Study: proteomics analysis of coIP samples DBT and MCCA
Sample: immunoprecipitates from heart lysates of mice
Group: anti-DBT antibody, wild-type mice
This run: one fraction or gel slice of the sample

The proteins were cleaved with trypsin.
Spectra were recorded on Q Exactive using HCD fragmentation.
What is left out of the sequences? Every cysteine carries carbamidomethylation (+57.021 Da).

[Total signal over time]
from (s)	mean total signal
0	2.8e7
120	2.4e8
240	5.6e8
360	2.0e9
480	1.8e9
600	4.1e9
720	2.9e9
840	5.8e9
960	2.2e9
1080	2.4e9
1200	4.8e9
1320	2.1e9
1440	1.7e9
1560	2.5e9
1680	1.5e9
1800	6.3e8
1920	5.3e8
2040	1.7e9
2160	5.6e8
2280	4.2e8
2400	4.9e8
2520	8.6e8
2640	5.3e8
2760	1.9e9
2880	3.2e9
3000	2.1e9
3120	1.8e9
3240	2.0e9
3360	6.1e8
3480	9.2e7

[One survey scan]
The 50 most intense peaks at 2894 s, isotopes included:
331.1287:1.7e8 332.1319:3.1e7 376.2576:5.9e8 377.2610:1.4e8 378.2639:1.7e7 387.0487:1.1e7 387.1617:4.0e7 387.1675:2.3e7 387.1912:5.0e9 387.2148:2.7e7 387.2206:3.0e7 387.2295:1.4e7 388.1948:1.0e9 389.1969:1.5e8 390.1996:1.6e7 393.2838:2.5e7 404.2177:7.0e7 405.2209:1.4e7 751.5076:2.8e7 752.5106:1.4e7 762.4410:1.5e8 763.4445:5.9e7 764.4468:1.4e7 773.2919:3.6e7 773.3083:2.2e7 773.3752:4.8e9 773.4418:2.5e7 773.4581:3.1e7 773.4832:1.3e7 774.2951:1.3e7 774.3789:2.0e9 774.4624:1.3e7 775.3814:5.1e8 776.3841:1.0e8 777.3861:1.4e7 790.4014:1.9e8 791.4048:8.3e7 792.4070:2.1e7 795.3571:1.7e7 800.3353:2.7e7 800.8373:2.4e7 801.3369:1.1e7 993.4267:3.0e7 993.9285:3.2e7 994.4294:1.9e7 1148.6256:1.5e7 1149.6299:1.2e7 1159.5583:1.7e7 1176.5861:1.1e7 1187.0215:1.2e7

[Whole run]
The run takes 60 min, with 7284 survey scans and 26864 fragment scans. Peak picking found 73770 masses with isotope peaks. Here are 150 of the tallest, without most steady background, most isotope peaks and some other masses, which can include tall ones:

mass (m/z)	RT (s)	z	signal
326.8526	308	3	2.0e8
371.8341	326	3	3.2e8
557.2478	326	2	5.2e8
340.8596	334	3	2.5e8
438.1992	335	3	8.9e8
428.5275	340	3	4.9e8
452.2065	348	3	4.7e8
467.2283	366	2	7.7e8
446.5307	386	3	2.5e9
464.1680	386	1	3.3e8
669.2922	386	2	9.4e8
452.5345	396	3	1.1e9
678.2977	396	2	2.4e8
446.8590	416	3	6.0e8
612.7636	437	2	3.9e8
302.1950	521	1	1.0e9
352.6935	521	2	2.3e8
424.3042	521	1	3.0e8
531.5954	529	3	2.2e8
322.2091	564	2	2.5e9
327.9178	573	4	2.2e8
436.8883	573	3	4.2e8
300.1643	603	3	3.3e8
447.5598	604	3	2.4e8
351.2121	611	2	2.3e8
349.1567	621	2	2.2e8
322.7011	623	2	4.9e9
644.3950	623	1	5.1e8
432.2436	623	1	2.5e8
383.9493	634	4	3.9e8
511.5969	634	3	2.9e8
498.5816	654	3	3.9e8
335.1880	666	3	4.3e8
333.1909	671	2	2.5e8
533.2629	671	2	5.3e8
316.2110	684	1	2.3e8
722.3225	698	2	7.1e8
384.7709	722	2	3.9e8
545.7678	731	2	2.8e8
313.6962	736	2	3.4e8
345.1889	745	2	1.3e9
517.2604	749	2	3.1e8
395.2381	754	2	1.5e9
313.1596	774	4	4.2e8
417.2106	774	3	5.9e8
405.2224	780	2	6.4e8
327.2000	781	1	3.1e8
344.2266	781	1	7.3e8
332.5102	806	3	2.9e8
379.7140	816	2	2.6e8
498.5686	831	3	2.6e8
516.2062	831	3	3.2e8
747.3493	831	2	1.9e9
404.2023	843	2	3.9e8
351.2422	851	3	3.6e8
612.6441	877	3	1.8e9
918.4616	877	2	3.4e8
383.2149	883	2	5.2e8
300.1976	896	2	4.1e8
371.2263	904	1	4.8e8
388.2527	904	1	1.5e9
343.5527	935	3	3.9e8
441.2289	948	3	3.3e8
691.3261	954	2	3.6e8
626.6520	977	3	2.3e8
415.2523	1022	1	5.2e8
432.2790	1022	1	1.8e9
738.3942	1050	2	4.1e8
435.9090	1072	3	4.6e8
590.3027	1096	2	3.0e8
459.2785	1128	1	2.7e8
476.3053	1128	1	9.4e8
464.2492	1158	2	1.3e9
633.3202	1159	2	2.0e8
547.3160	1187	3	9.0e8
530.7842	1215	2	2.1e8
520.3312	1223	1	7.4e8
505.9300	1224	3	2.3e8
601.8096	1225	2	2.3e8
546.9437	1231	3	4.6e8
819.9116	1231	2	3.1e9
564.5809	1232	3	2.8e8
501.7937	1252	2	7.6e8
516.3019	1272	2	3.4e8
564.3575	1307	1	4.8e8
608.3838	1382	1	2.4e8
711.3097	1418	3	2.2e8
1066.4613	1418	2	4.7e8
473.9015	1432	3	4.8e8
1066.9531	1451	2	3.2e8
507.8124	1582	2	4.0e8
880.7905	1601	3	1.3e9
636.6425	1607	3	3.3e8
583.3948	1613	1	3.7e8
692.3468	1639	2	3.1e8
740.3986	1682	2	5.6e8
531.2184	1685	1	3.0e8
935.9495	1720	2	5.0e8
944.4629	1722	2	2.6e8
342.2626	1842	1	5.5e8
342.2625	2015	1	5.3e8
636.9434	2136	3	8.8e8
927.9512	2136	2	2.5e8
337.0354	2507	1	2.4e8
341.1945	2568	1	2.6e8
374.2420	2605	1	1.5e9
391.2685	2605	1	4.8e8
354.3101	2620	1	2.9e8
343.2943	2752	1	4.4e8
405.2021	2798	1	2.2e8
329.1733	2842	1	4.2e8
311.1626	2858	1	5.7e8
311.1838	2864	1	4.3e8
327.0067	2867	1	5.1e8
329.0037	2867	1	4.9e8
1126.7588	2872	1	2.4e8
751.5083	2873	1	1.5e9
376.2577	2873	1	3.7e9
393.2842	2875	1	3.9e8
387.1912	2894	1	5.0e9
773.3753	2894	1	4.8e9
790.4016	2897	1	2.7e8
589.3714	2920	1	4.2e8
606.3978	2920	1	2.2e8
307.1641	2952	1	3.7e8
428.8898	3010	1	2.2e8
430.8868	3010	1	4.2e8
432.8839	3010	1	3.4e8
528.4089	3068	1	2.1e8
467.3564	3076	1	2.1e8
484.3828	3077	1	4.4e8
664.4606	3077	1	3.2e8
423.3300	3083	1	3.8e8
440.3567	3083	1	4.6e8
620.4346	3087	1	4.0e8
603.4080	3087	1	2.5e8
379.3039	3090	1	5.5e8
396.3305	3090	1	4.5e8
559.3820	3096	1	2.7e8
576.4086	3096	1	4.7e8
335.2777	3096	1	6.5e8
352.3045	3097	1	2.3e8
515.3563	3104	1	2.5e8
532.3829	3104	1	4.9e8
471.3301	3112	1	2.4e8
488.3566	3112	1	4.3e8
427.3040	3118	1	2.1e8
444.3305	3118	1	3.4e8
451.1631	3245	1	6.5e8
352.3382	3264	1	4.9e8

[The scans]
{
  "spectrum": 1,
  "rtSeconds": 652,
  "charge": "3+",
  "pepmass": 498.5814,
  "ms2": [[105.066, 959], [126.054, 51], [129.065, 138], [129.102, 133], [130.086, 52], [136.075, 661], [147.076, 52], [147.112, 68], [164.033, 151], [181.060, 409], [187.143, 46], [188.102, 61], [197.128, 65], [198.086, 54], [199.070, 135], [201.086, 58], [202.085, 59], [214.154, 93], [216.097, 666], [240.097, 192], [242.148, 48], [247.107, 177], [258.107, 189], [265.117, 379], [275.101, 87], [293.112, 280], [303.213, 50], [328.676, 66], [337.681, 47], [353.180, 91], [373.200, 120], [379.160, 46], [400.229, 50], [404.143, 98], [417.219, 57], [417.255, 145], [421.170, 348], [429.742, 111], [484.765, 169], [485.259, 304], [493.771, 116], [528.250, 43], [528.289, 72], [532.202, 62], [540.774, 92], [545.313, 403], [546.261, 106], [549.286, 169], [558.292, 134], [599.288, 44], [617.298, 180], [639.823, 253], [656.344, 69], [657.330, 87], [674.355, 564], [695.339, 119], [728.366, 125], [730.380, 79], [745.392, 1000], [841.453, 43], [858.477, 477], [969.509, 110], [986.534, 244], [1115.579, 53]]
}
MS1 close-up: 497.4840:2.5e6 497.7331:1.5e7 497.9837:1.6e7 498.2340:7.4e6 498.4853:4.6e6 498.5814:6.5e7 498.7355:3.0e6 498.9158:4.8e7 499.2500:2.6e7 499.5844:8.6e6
Fragment assignments:
  129.10 y1-H2O
  130.09 y1-NH3
  136.08 imm Y
  147.11 y1
  188.10 a2
  198.09 b2-H2O
  199.07 b2-NH3
  201.09 internal AE
  214.15 internal QL-CO
  216.10 b2
  240.10 internal EQ-H2O
  242.15 internal QL
  258.11 internal EQ
  265.12 internal YE-CO
  275.10 internal YE-H2O
  293.11 internal YE
  303.21 y2
  328.68 y5-H2O++
  337.68 y5++
  373.20 y6++
  379.16 b3
  400.23 y3-NH3
  417.26 y3
  421.17 internal QYE
  429.74 y7++
  484.77 y8-H2O++
  485.26 y8-NH3++
  493.77 y8++
  528.25 internal EQNR
  528.29 y4-NH3
  545.31 y4
  549.29 y9-H2O++
  558.29 y9++
  639.82 y10++
  656.34 y5-H2O
  657.33 y5-NH3
  674.36 y5
  695.34 y11-NH3++
  728.37 y6-NH3
  745.39 y6
  841.45 y7-NH3
  858.48 y7
  969.51 y8-NH3
  986.53 y8
  1115.58 y9
Rank 1: SQYEQLAEQNRK
How sure: firm, 99%

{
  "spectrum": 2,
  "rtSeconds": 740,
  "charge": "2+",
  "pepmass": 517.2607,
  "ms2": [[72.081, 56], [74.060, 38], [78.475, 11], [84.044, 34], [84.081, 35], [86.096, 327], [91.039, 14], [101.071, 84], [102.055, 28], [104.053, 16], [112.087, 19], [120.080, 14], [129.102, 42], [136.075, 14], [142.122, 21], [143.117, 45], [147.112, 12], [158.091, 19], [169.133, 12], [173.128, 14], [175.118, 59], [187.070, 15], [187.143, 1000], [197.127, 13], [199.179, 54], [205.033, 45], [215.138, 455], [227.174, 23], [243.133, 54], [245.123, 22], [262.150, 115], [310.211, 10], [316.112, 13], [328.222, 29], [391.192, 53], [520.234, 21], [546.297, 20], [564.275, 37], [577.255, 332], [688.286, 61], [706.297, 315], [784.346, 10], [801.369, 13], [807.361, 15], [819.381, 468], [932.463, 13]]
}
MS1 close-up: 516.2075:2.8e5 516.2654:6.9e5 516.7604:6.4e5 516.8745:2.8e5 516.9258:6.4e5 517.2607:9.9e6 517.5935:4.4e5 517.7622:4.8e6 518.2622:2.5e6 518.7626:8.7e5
Fragment assignments:
  74.06 a1
  84.04 imm E-H2O
  86.10 imm L/I
  102.06 imm E
  112.09 imm R-NH3
  158.09 y1-NH3
  175.12 y1
  187.07 internal EG
  187.14 a2
  197.13 b2-H2O
  199.18 internal LL-CO
  215.14 b2
  227.17 internal LL
  243.13 internal LE
  245.12 y2-NH3
  262.15 y2
  310.21 b3-H2O
  316.11 internal EGE
  328.22 b3
  391.19 y3
  520.23 y4
  577.26 y5
  688.29 y6-H2O
  706.30 y6
  801.37 y7-H2O
  819.38 y7
  932.46 y8
Rank 1: TLLEGEESR
How sure: firm, 99%

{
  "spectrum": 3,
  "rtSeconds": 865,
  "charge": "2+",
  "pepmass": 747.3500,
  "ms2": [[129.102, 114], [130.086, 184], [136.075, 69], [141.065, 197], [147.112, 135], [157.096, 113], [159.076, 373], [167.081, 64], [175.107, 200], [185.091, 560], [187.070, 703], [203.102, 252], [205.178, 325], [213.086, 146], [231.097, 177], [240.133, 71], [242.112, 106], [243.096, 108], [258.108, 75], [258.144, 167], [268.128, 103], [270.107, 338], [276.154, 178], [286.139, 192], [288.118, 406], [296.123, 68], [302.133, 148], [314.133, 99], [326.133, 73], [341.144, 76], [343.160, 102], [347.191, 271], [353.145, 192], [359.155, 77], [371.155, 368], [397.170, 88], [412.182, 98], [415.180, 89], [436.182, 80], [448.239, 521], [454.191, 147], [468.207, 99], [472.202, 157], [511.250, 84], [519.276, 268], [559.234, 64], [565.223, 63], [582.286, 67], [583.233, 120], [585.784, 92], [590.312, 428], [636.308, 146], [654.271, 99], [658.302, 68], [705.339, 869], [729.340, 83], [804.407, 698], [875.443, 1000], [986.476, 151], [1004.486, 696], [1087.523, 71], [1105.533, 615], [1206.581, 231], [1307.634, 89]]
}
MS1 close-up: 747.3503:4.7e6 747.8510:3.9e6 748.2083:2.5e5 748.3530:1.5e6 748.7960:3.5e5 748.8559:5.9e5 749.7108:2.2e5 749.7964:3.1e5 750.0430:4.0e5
Fragment assignments:
  129.10 y1-H2O
  130.09 y1-NH3
  147.11 y1
  159.08 a2
  175.11 internal TT-CO
  185.09 internal TT-H2O
  187.07 b2
  203.10 internal TT
  213.09 internal ET-H2O
  231.10 internal ET
  258.11 internal DAA
  258.14 y2-H2O
  270.11 b3-H2O
  276.15 y2
  286.14 internal AVD
  288.12 b3
  302.13 internal TEA
  347.19 y3
  359.16 internal DAAT
  371.16 b4-H2O
  415.18 internal EAVD
  448.24 y4
  472.20 b5-H2O
  519.28 y5
  590.31 y6
  705.34 y7
  804.41 y8
  875.44 y9
  986.48 y10-H2O
  1004.49 y10
  1087.52 y11-H2O
  1105.53 y11
  1206.58 y12
  1307.63 y13
Rank 1: GETTTEAVDAATAEK
How sure: firm, 99%

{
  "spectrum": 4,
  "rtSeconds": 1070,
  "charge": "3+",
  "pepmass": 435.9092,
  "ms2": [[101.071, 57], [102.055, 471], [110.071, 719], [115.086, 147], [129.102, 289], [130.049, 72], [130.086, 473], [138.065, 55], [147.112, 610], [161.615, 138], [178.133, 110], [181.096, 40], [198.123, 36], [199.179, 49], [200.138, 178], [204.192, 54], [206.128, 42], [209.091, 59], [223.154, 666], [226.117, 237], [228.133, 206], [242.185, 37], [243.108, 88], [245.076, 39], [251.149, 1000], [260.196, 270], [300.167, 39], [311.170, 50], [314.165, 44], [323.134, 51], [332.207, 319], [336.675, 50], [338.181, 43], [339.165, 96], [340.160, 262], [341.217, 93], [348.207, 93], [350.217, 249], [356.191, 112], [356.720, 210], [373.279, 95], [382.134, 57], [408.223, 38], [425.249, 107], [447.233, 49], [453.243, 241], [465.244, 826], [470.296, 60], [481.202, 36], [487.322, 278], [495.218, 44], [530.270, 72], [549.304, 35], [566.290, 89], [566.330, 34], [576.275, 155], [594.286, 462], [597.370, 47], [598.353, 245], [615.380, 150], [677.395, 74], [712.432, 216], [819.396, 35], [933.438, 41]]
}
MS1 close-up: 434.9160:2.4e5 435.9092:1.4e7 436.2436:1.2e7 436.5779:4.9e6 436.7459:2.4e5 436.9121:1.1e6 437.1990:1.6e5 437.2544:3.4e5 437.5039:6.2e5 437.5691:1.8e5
Fragment assignments:
  101.07 imm Q
  102.06 imm E
  110.07 imm H
  129.10 y1-H2O
  130.09 y1-NH3
  147.11 y1
  198.12 internal PQ-CO
  200.14 internal NL-CO
  223.15 a2
  226.12 internal PQ
  228.13 internal NL
  242.19 y2-H2O
  243.11 internal QN
  245.08 internal DE
  251.15 b2
  260.20 y2
  332.21 b3-H2O
  340.16 internal PQN
  341.22 internal NLI
  348.21 y6-NH3++
  350.22 b3
  356.19 internal QNL
  356.72 y6++
  373.28 y3
  447.23 b4-H2O
  453.24 internal PQNL
  465.24 b4
  470.30 y4-NH3
  487.32 y4
  566.29 a5
  566.33 internal PQNLI
  576.28 b5-H2O
  594.29 b5
  598.35 y5-NH3
  615.38 y5
  712.43 y6
  819.40 b7
  933.44 b8
Rank 1: HLVDEPQNLIK
How sure: firm, 99%

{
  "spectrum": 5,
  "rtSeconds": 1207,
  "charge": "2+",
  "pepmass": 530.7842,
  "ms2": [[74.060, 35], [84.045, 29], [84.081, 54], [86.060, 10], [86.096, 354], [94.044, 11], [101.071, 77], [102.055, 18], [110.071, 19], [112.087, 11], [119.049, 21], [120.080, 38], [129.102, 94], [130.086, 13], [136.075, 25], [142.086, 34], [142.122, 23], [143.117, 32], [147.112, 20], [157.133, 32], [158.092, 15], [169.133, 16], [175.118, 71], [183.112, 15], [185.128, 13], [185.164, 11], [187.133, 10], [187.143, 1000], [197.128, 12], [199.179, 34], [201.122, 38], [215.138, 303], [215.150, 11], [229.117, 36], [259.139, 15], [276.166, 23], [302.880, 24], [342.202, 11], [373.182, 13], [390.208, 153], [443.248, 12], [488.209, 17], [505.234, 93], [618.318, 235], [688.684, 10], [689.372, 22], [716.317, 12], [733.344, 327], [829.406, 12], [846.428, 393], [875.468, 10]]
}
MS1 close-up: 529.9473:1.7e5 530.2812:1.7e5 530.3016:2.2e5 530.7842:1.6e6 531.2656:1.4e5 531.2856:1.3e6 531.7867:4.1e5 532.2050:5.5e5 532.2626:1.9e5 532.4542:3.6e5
Fragment assignments:
  74.06 a1
  86.10 imm L/I
  112.09 imm R-NH3
  158.09 y1-NH3
  175.12 y1
  187.14 a2
  197.13 b2-H2O
  201.12 internal LD-CO
  215.14 b2
  229.12 internal LD
  259.14 y2-NH3
  276.17 y2
  342.20 internal LLD
  373.18 y3-NH3
  390.21 y3
  443.25 b4
  488.21 y4-NH3
  505.23 y4
  618.32 y5
  716.32 y6-NH3
  733.34 y6
  829.41 y7-NH3
  846.43 y7
Rank 1: TLLDIDNTR
How sure: firm, 99%

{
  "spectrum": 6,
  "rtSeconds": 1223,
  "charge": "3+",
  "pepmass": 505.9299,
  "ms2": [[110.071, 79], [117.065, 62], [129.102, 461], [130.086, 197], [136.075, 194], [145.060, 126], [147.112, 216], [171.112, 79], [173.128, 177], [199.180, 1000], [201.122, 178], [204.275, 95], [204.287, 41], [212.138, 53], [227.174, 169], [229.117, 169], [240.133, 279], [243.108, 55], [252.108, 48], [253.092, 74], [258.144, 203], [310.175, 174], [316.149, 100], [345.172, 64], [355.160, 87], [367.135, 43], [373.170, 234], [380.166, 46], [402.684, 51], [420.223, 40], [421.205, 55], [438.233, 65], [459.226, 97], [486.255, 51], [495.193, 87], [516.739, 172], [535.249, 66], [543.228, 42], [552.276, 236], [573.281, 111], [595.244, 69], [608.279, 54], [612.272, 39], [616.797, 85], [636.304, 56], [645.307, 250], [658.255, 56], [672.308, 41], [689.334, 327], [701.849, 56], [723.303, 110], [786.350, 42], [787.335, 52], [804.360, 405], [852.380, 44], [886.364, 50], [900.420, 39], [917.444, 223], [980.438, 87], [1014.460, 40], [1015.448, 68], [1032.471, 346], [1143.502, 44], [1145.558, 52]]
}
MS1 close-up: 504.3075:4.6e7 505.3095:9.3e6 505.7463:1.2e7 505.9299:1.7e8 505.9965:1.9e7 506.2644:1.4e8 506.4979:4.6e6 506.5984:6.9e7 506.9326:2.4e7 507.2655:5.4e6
Fragment assignments:
  110.07 imm H
  117.07 internal GS-CO
  129.10 y1-H2O
  130.09 y1-NH3
  136.08 imm Y
  145.06 internal GS
  147.11 y1
  171.11 internal LG
  173.13 internal SL-CO
  199.18 a2
  201.12 internal SL
  227.17 b2
  229.12 internal LD
  240.13 internal LGS-H2O
  243.11 internal NQ
  252.11 internal HN
  253.09 internal DH
  258.14 internal LGS
  310.18 y2
  316.15 internal SLD
  345.17 y5++
  367.14 internal DHN
  373.17 internal GSLD
  380.17 internal HNQ
  402.68 y6++
  420.22 y3-H2O
  421.21 y3-NH3
  438.23 y3
  459.23 y7++
  495.19 internal DHNQ
  516.74 y8++
  535.25 y4-NH3
  543.23 internal HNQY
  552.28 y4
  573.28 y9++
  608.28 y10-NH3++
  616.80 y10++
  636.30 y11-H2O++
  645.31 y11++
  672.31 y5-NH3
  689.33 y5
  701.85 y12++
  786.35 y6-H2O
  787.34 y6-NH3
  804.36 y6
  900.42 y7-NH3
  917.44 y7
  1014.46 y8-H2O
  1015.45 y8-NH3
  1032.47 y8
  1145.56 y9
Rank 1: LLGSLDIDHNQYK
How sure: firm, 99%

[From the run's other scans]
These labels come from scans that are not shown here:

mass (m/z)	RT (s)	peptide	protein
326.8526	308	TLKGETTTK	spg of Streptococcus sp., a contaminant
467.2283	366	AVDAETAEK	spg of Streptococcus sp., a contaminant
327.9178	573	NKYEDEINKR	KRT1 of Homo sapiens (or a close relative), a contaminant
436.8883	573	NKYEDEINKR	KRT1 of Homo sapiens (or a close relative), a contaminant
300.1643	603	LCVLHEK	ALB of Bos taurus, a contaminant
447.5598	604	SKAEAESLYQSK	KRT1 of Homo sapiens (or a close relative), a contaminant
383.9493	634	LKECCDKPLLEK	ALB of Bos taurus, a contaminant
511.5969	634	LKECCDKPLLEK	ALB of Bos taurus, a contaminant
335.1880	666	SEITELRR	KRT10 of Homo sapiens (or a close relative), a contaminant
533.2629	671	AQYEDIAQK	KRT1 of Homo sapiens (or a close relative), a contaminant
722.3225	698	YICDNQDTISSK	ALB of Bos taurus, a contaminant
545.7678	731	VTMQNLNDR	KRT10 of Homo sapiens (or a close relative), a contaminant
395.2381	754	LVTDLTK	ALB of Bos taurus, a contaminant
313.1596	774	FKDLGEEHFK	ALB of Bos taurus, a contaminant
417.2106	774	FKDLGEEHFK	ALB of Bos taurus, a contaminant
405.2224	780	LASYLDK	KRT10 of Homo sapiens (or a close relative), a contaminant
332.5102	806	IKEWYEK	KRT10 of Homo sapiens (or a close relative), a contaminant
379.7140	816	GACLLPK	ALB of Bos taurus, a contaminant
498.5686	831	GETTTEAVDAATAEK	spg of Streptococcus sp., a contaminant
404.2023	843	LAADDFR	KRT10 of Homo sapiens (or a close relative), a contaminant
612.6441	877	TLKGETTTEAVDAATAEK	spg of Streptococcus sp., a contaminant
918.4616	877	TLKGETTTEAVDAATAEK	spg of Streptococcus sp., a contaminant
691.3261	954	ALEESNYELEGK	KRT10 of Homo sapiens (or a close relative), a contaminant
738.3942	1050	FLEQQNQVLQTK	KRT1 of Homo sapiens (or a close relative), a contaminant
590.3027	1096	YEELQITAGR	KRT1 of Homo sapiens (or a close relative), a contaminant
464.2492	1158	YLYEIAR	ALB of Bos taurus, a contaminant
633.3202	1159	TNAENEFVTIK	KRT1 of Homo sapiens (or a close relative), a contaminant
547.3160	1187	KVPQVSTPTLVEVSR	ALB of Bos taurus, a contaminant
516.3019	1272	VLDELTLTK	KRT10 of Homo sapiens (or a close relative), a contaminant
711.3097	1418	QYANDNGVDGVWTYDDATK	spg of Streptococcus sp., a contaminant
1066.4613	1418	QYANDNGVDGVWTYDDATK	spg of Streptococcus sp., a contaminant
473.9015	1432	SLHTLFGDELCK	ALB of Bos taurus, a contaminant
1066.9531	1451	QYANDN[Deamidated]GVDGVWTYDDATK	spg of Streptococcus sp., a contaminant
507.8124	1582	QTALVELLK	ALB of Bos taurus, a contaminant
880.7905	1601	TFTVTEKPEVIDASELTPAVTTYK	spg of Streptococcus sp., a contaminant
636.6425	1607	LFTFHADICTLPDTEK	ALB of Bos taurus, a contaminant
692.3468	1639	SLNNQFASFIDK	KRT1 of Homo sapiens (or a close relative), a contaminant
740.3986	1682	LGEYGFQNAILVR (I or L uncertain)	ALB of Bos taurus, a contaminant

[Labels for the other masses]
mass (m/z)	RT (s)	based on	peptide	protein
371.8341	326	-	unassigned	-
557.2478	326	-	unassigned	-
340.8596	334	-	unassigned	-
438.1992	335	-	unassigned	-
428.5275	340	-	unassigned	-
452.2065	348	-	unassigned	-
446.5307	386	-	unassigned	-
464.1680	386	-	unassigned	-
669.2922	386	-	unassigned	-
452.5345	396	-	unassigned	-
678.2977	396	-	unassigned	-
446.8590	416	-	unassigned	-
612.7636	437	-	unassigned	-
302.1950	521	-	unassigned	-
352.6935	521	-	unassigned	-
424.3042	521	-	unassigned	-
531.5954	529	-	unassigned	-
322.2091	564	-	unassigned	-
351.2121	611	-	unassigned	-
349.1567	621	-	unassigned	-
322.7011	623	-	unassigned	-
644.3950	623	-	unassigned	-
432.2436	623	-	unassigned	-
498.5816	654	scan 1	SQYEQLAEQNRK	KRT10 of Homo sapiens (or a close relative), a contaminant
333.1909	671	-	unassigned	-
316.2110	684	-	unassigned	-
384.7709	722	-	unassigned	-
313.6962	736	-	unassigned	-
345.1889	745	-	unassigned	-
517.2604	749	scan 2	TLLEGEESR	KRT1 of Homo sapiens (or a close relative), a contaminant
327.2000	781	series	probably an ethoxylated polymer, in a series with steps of C2H4O	-
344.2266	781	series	probably an ethoxylated polymer, in a series with steps of C2H4O	-
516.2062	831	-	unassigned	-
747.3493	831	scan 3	GETTTEAVDAATAEK	spg of Streptococcus sp., a contaminant
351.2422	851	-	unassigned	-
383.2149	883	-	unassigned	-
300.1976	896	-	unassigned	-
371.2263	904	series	probably an ethoxylated polymer, in a series with steps of C2H4O	-
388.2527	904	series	probably an ethoxylated polymer, in a series with steps of C2H4O	-
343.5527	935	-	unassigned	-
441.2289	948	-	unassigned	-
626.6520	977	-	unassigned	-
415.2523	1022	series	probably an ethoxylated polymer, in a series with steps of C2H4O	-
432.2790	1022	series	probably an ethoxylated polymer, in a series with steps of C2H4O	-
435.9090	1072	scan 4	HLVDEPQNLIK	ALB of Bos taurus, a contaminant
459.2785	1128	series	probably an ethoxylated polymer, in a series with steps of C2H4O	-
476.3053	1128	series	probably an ethoxylated polymer, in a series with steps of C2H4O	-
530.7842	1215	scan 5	TLLDIDNTR	KRT9 of Homo sapiens (or a close relative), a contaminant
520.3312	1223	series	probably an ethoxylated polymer, in a series with steps of C2H4O	-
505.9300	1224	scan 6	LLGSLDIDHNQYK	Myh6 (or a close relative)
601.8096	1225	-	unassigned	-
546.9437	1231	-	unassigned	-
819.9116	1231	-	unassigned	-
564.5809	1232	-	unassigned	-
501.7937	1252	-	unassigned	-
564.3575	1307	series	probably an ethoxylated polymer, in a series with steps of C2H4O	-
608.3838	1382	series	probably an ethoxylated polymer, in a series with steps of C2H4O	-
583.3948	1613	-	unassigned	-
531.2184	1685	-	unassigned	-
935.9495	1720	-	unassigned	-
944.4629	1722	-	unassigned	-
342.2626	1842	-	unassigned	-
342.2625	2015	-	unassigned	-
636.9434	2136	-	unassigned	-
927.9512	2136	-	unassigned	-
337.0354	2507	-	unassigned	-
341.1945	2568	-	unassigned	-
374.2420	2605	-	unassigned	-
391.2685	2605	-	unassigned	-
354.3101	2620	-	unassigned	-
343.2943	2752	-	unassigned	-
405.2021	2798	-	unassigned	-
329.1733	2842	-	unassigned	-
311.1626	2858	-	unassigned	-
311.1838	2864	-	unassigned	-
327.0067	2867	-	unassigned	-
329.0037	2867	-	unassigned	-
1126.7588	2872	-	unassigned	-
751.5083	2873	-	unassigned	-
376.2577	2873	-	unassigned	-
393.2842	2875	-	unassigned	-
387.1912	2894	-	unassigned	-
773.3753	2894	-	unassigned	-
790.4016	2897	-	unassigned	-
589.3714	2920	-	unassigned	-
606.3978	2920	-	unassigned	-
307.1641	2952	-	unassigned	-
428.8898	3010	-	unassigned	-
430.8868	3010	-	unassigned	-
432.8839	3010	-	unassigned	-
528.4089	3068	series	probably an ethoxylated polymer, in a series with steps of C2H4O	-
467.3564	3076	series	probably an ethoxylated polymer, in a series with steps of C2H4O	-
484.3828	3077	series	probably an ethoxylated polymer, in a series with steps of C2H4O	-
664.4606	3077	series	probably an ethoxylated polymer, in a series with steps of C2H4O	-
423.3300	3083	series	probably an ethoxylated polymer, in a series with steps of C2H4O	-
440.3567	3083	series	probably an ethoxylated polymer, in a series with steps of C2H4O	-
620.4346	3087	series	probably an ethoxylated polymer, in a series with steps of C2H4O	-
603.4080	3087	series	probably an ethoxylated polymer, in a series with steps of C2H4O	-
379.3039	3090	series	probably an ethoxylated polymer, in a series with steps of C2H4O	-
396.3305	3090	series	probably an ethoxylated polymer, in a series with steps of C2H4O	-
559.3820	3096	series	probably an ethoxylated polymer, in a series with steps of C2H4O	-
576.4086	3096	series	probably an ethoxylated polymer, in a series with steps of C2H4O	-
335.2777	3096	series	probably an ethoxylated polymer, in a series with steps of C2H4O	-
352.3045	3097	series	probably an ethoxylated polymer, in a series with steps of C2H4O	-
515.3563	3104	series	probably an ethoxylated polymer, in a series with steps of C2H4O	-
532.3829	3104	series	probably an ethoxylated polymer, in a series with steps of C2H4O	-
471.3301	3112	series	probably an ethoxylated polymer, in a series with steps of C2H4O	-
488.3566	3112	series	probably an ethoxylated polymer, in a series with steps of C2H4O	-
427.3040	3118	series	probably an ethoxylated polymer, in a series with steps of C2H4O	-
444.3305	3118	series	probably an ethoxylated polymer, in a series with steps of C2H4O	-
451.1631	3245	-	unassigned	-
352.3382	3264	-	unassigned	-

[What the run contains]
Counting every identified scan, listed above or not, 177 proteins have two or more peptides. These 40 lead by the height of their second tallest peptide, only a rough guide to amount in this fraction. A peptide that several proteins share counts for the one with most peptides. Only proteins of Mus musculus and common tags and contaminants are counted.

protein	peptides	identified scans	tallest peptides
Immunoglobulin G-binding protein G (spg, P06654, Streptococcus sp.), a common contaminant	62	277	1.9e9 1.8e9 1.3e9
Albumin (ALB, P02769, Bos taurus), a common contaminant	89	386	1.5e9 1.4e9 1.3e9
Keratin, type I cytoskeletal 10 (KRT10, P13645, Homo sapiens), a common contaminant	41	113	6.4e8 4.3e8 3.9e8
Keratin, type II cytoskeletal 1 (KRT1, P04264, Homo sapiens), a common contaminant	57	196	5.3e8 4.2e8 4.1e8
Myosin-6 (Myh6, Q02566)	172	485	2.3e8 1.8e8 1.7e8
Keratin, type II cytoskeletal 2 epidermal (KRT2, P35908, Homo sapiens), a common contaminant	45	94	2.7e8 1.7e8 1.5e8
Keratin, type I cytoskeletal 9 (KRT9, P35527, Homo sapiens), a common contaminant	35	82	2.1e8 1.6e8 1.1e8
Trypsin (P00761, Sus scrofa), a common contaminant	11	62	4.8e9 6.9e7 2.5e7
Collagen alpha-1(III) chain (Col3a1, P08121)	19	23	7.1e7 6.0e7 2.6e7
Basement membrane-specific heparan sulfate proteoglycan core protein (Hspg2, Q05793)	130	219	1.6e8 5.8e7 5.3e7
Titin (Ttn, A2ASS6)	1243	1760	7.6e7 5.5e7 5.1e7
Collagen alpha-1(IV) chain (Col4a1, P02463)	9	18	5.3e7 4.9e7 1.4e7
Laminin subunit alpha-2 (Lama2, Q60675)	90	125	5.8e7 4.6e7 3.2e7
Myosin-9 (Myh9, Q8VDD5)	101	147	4.0e7 3.7e7 2.8e7
Collagen alpha-1(I) chain (Col1a1, P11087)	23	35	4.3e7 3.5e7 2.4e7
ADP/ATP translocase 1 (Slc25a4, P48962)	20	25	5.0e7 3.5e7 3.2e7
Collagen alpha-2(IV) chain (Col4a2, P08122)	21	34	3.4e7 3.3e7 2.6e7
Keratin, type II cytoskeletal 5 (KRT5, P13647, Homo sapiens), a common contaminant	23	31	4.3e7 3.3e7 2.2e7
Albumin (ALB, P02768, Homo sapiens), a common contaminant	3	4	4.2e7 2.7e7 6.2e6
Keratin, type I cytoskeletal 14 (KRT14, P02533, Homo sapiens), a common contaminant	23	34	3.6e7 2.4e7 2.3e7
Serotransferrin (TF, Q29443, Bos taurus), a common contaminant	28	39	2.9e7 2.2e7 1.7e7
Sarcoplasmic/endoplasmic reticulum calcium ATPase 2 (Atp2a2, O55143)	35	60	2.4e7 2.1e7 2.0e7
Laminin subunit gamma-1 (Lamc1, P02468)	47	61	2.5e7 2.0e7 1.7e7
Obscurin (Obscn, A2AAJ9)	72	78	2.1e7 1.8e7 1.6e7
Plectin (Plec, Q9QXS1)	178	207	2.7e7 1.7e7 1.5e7
Desmoplakin (Dsp, E9Q557)	99	117	7.9e7 1.7e7 1.6e7
Myosin-11 (Myh11, O08638)	67	95	1.9e7 1.7e7 1.5e7
Lipoamide acyltransferase component of branched-chain alpha-keto acid dehydrogenase complex, mitochondrial (Dbt, P53395)	20	32	2.3e7 1.7e7 1.3e7
Spectrin alpha chain, non-erythrocytic 1 (Sptan1, P16546)	103	135	2.4e7 1.6e7 1.5e7
ATP synthase F(1) complex subunit alpha, mitochondrial (Atp5f1a, Q03265)	17	21	1.8e7 1.6e7 1.5e7
Collagen alpha-1(VI) chain (Col6a1, Q04857)	16	19	1.7e7 1.6e7 1.5e7
Actin, alpha cardiac muscle 1 (Actc1, P68033) (or a close relative)	13	18	2.3e7 1.6e7 9.9e6
Collagen alpha-1(XV) chain (Col15a1, O35206)	13	15	1.7e7 1.5e7 1.3e7
Spectrin beta chain, non-erythrocytic 1 (Sptbn1, Q62261)	63	74	1.4e7 1.4e7 1.1e7
Collagen alpha-2(I) chain (Col1a2, Q01149)	24	29	2.7e7 1.4e7 1.4e7
Collagen alpha-2(VI) chain (Col6a2, Q02788)	17	21	1.3e7 1.3e7 1.3e7
Laminin subunit beta-2 (Lamb2, Q61292)	41	53	1.9e7 1.2e7 1.2e7
Filamin-C (Flnc, Q8VHX6)	68	79	1.6e7 1.1e7 1.1e7
Fibrillin-1 (Fbn1, Q61554)	29	34	1.4e7 1.0e7 9.7e6
Glyceraldehyde-3-phosphate dehydrogenase (Gapdh, P16858)	10	12	1.2e7 9.7e6 7.8e6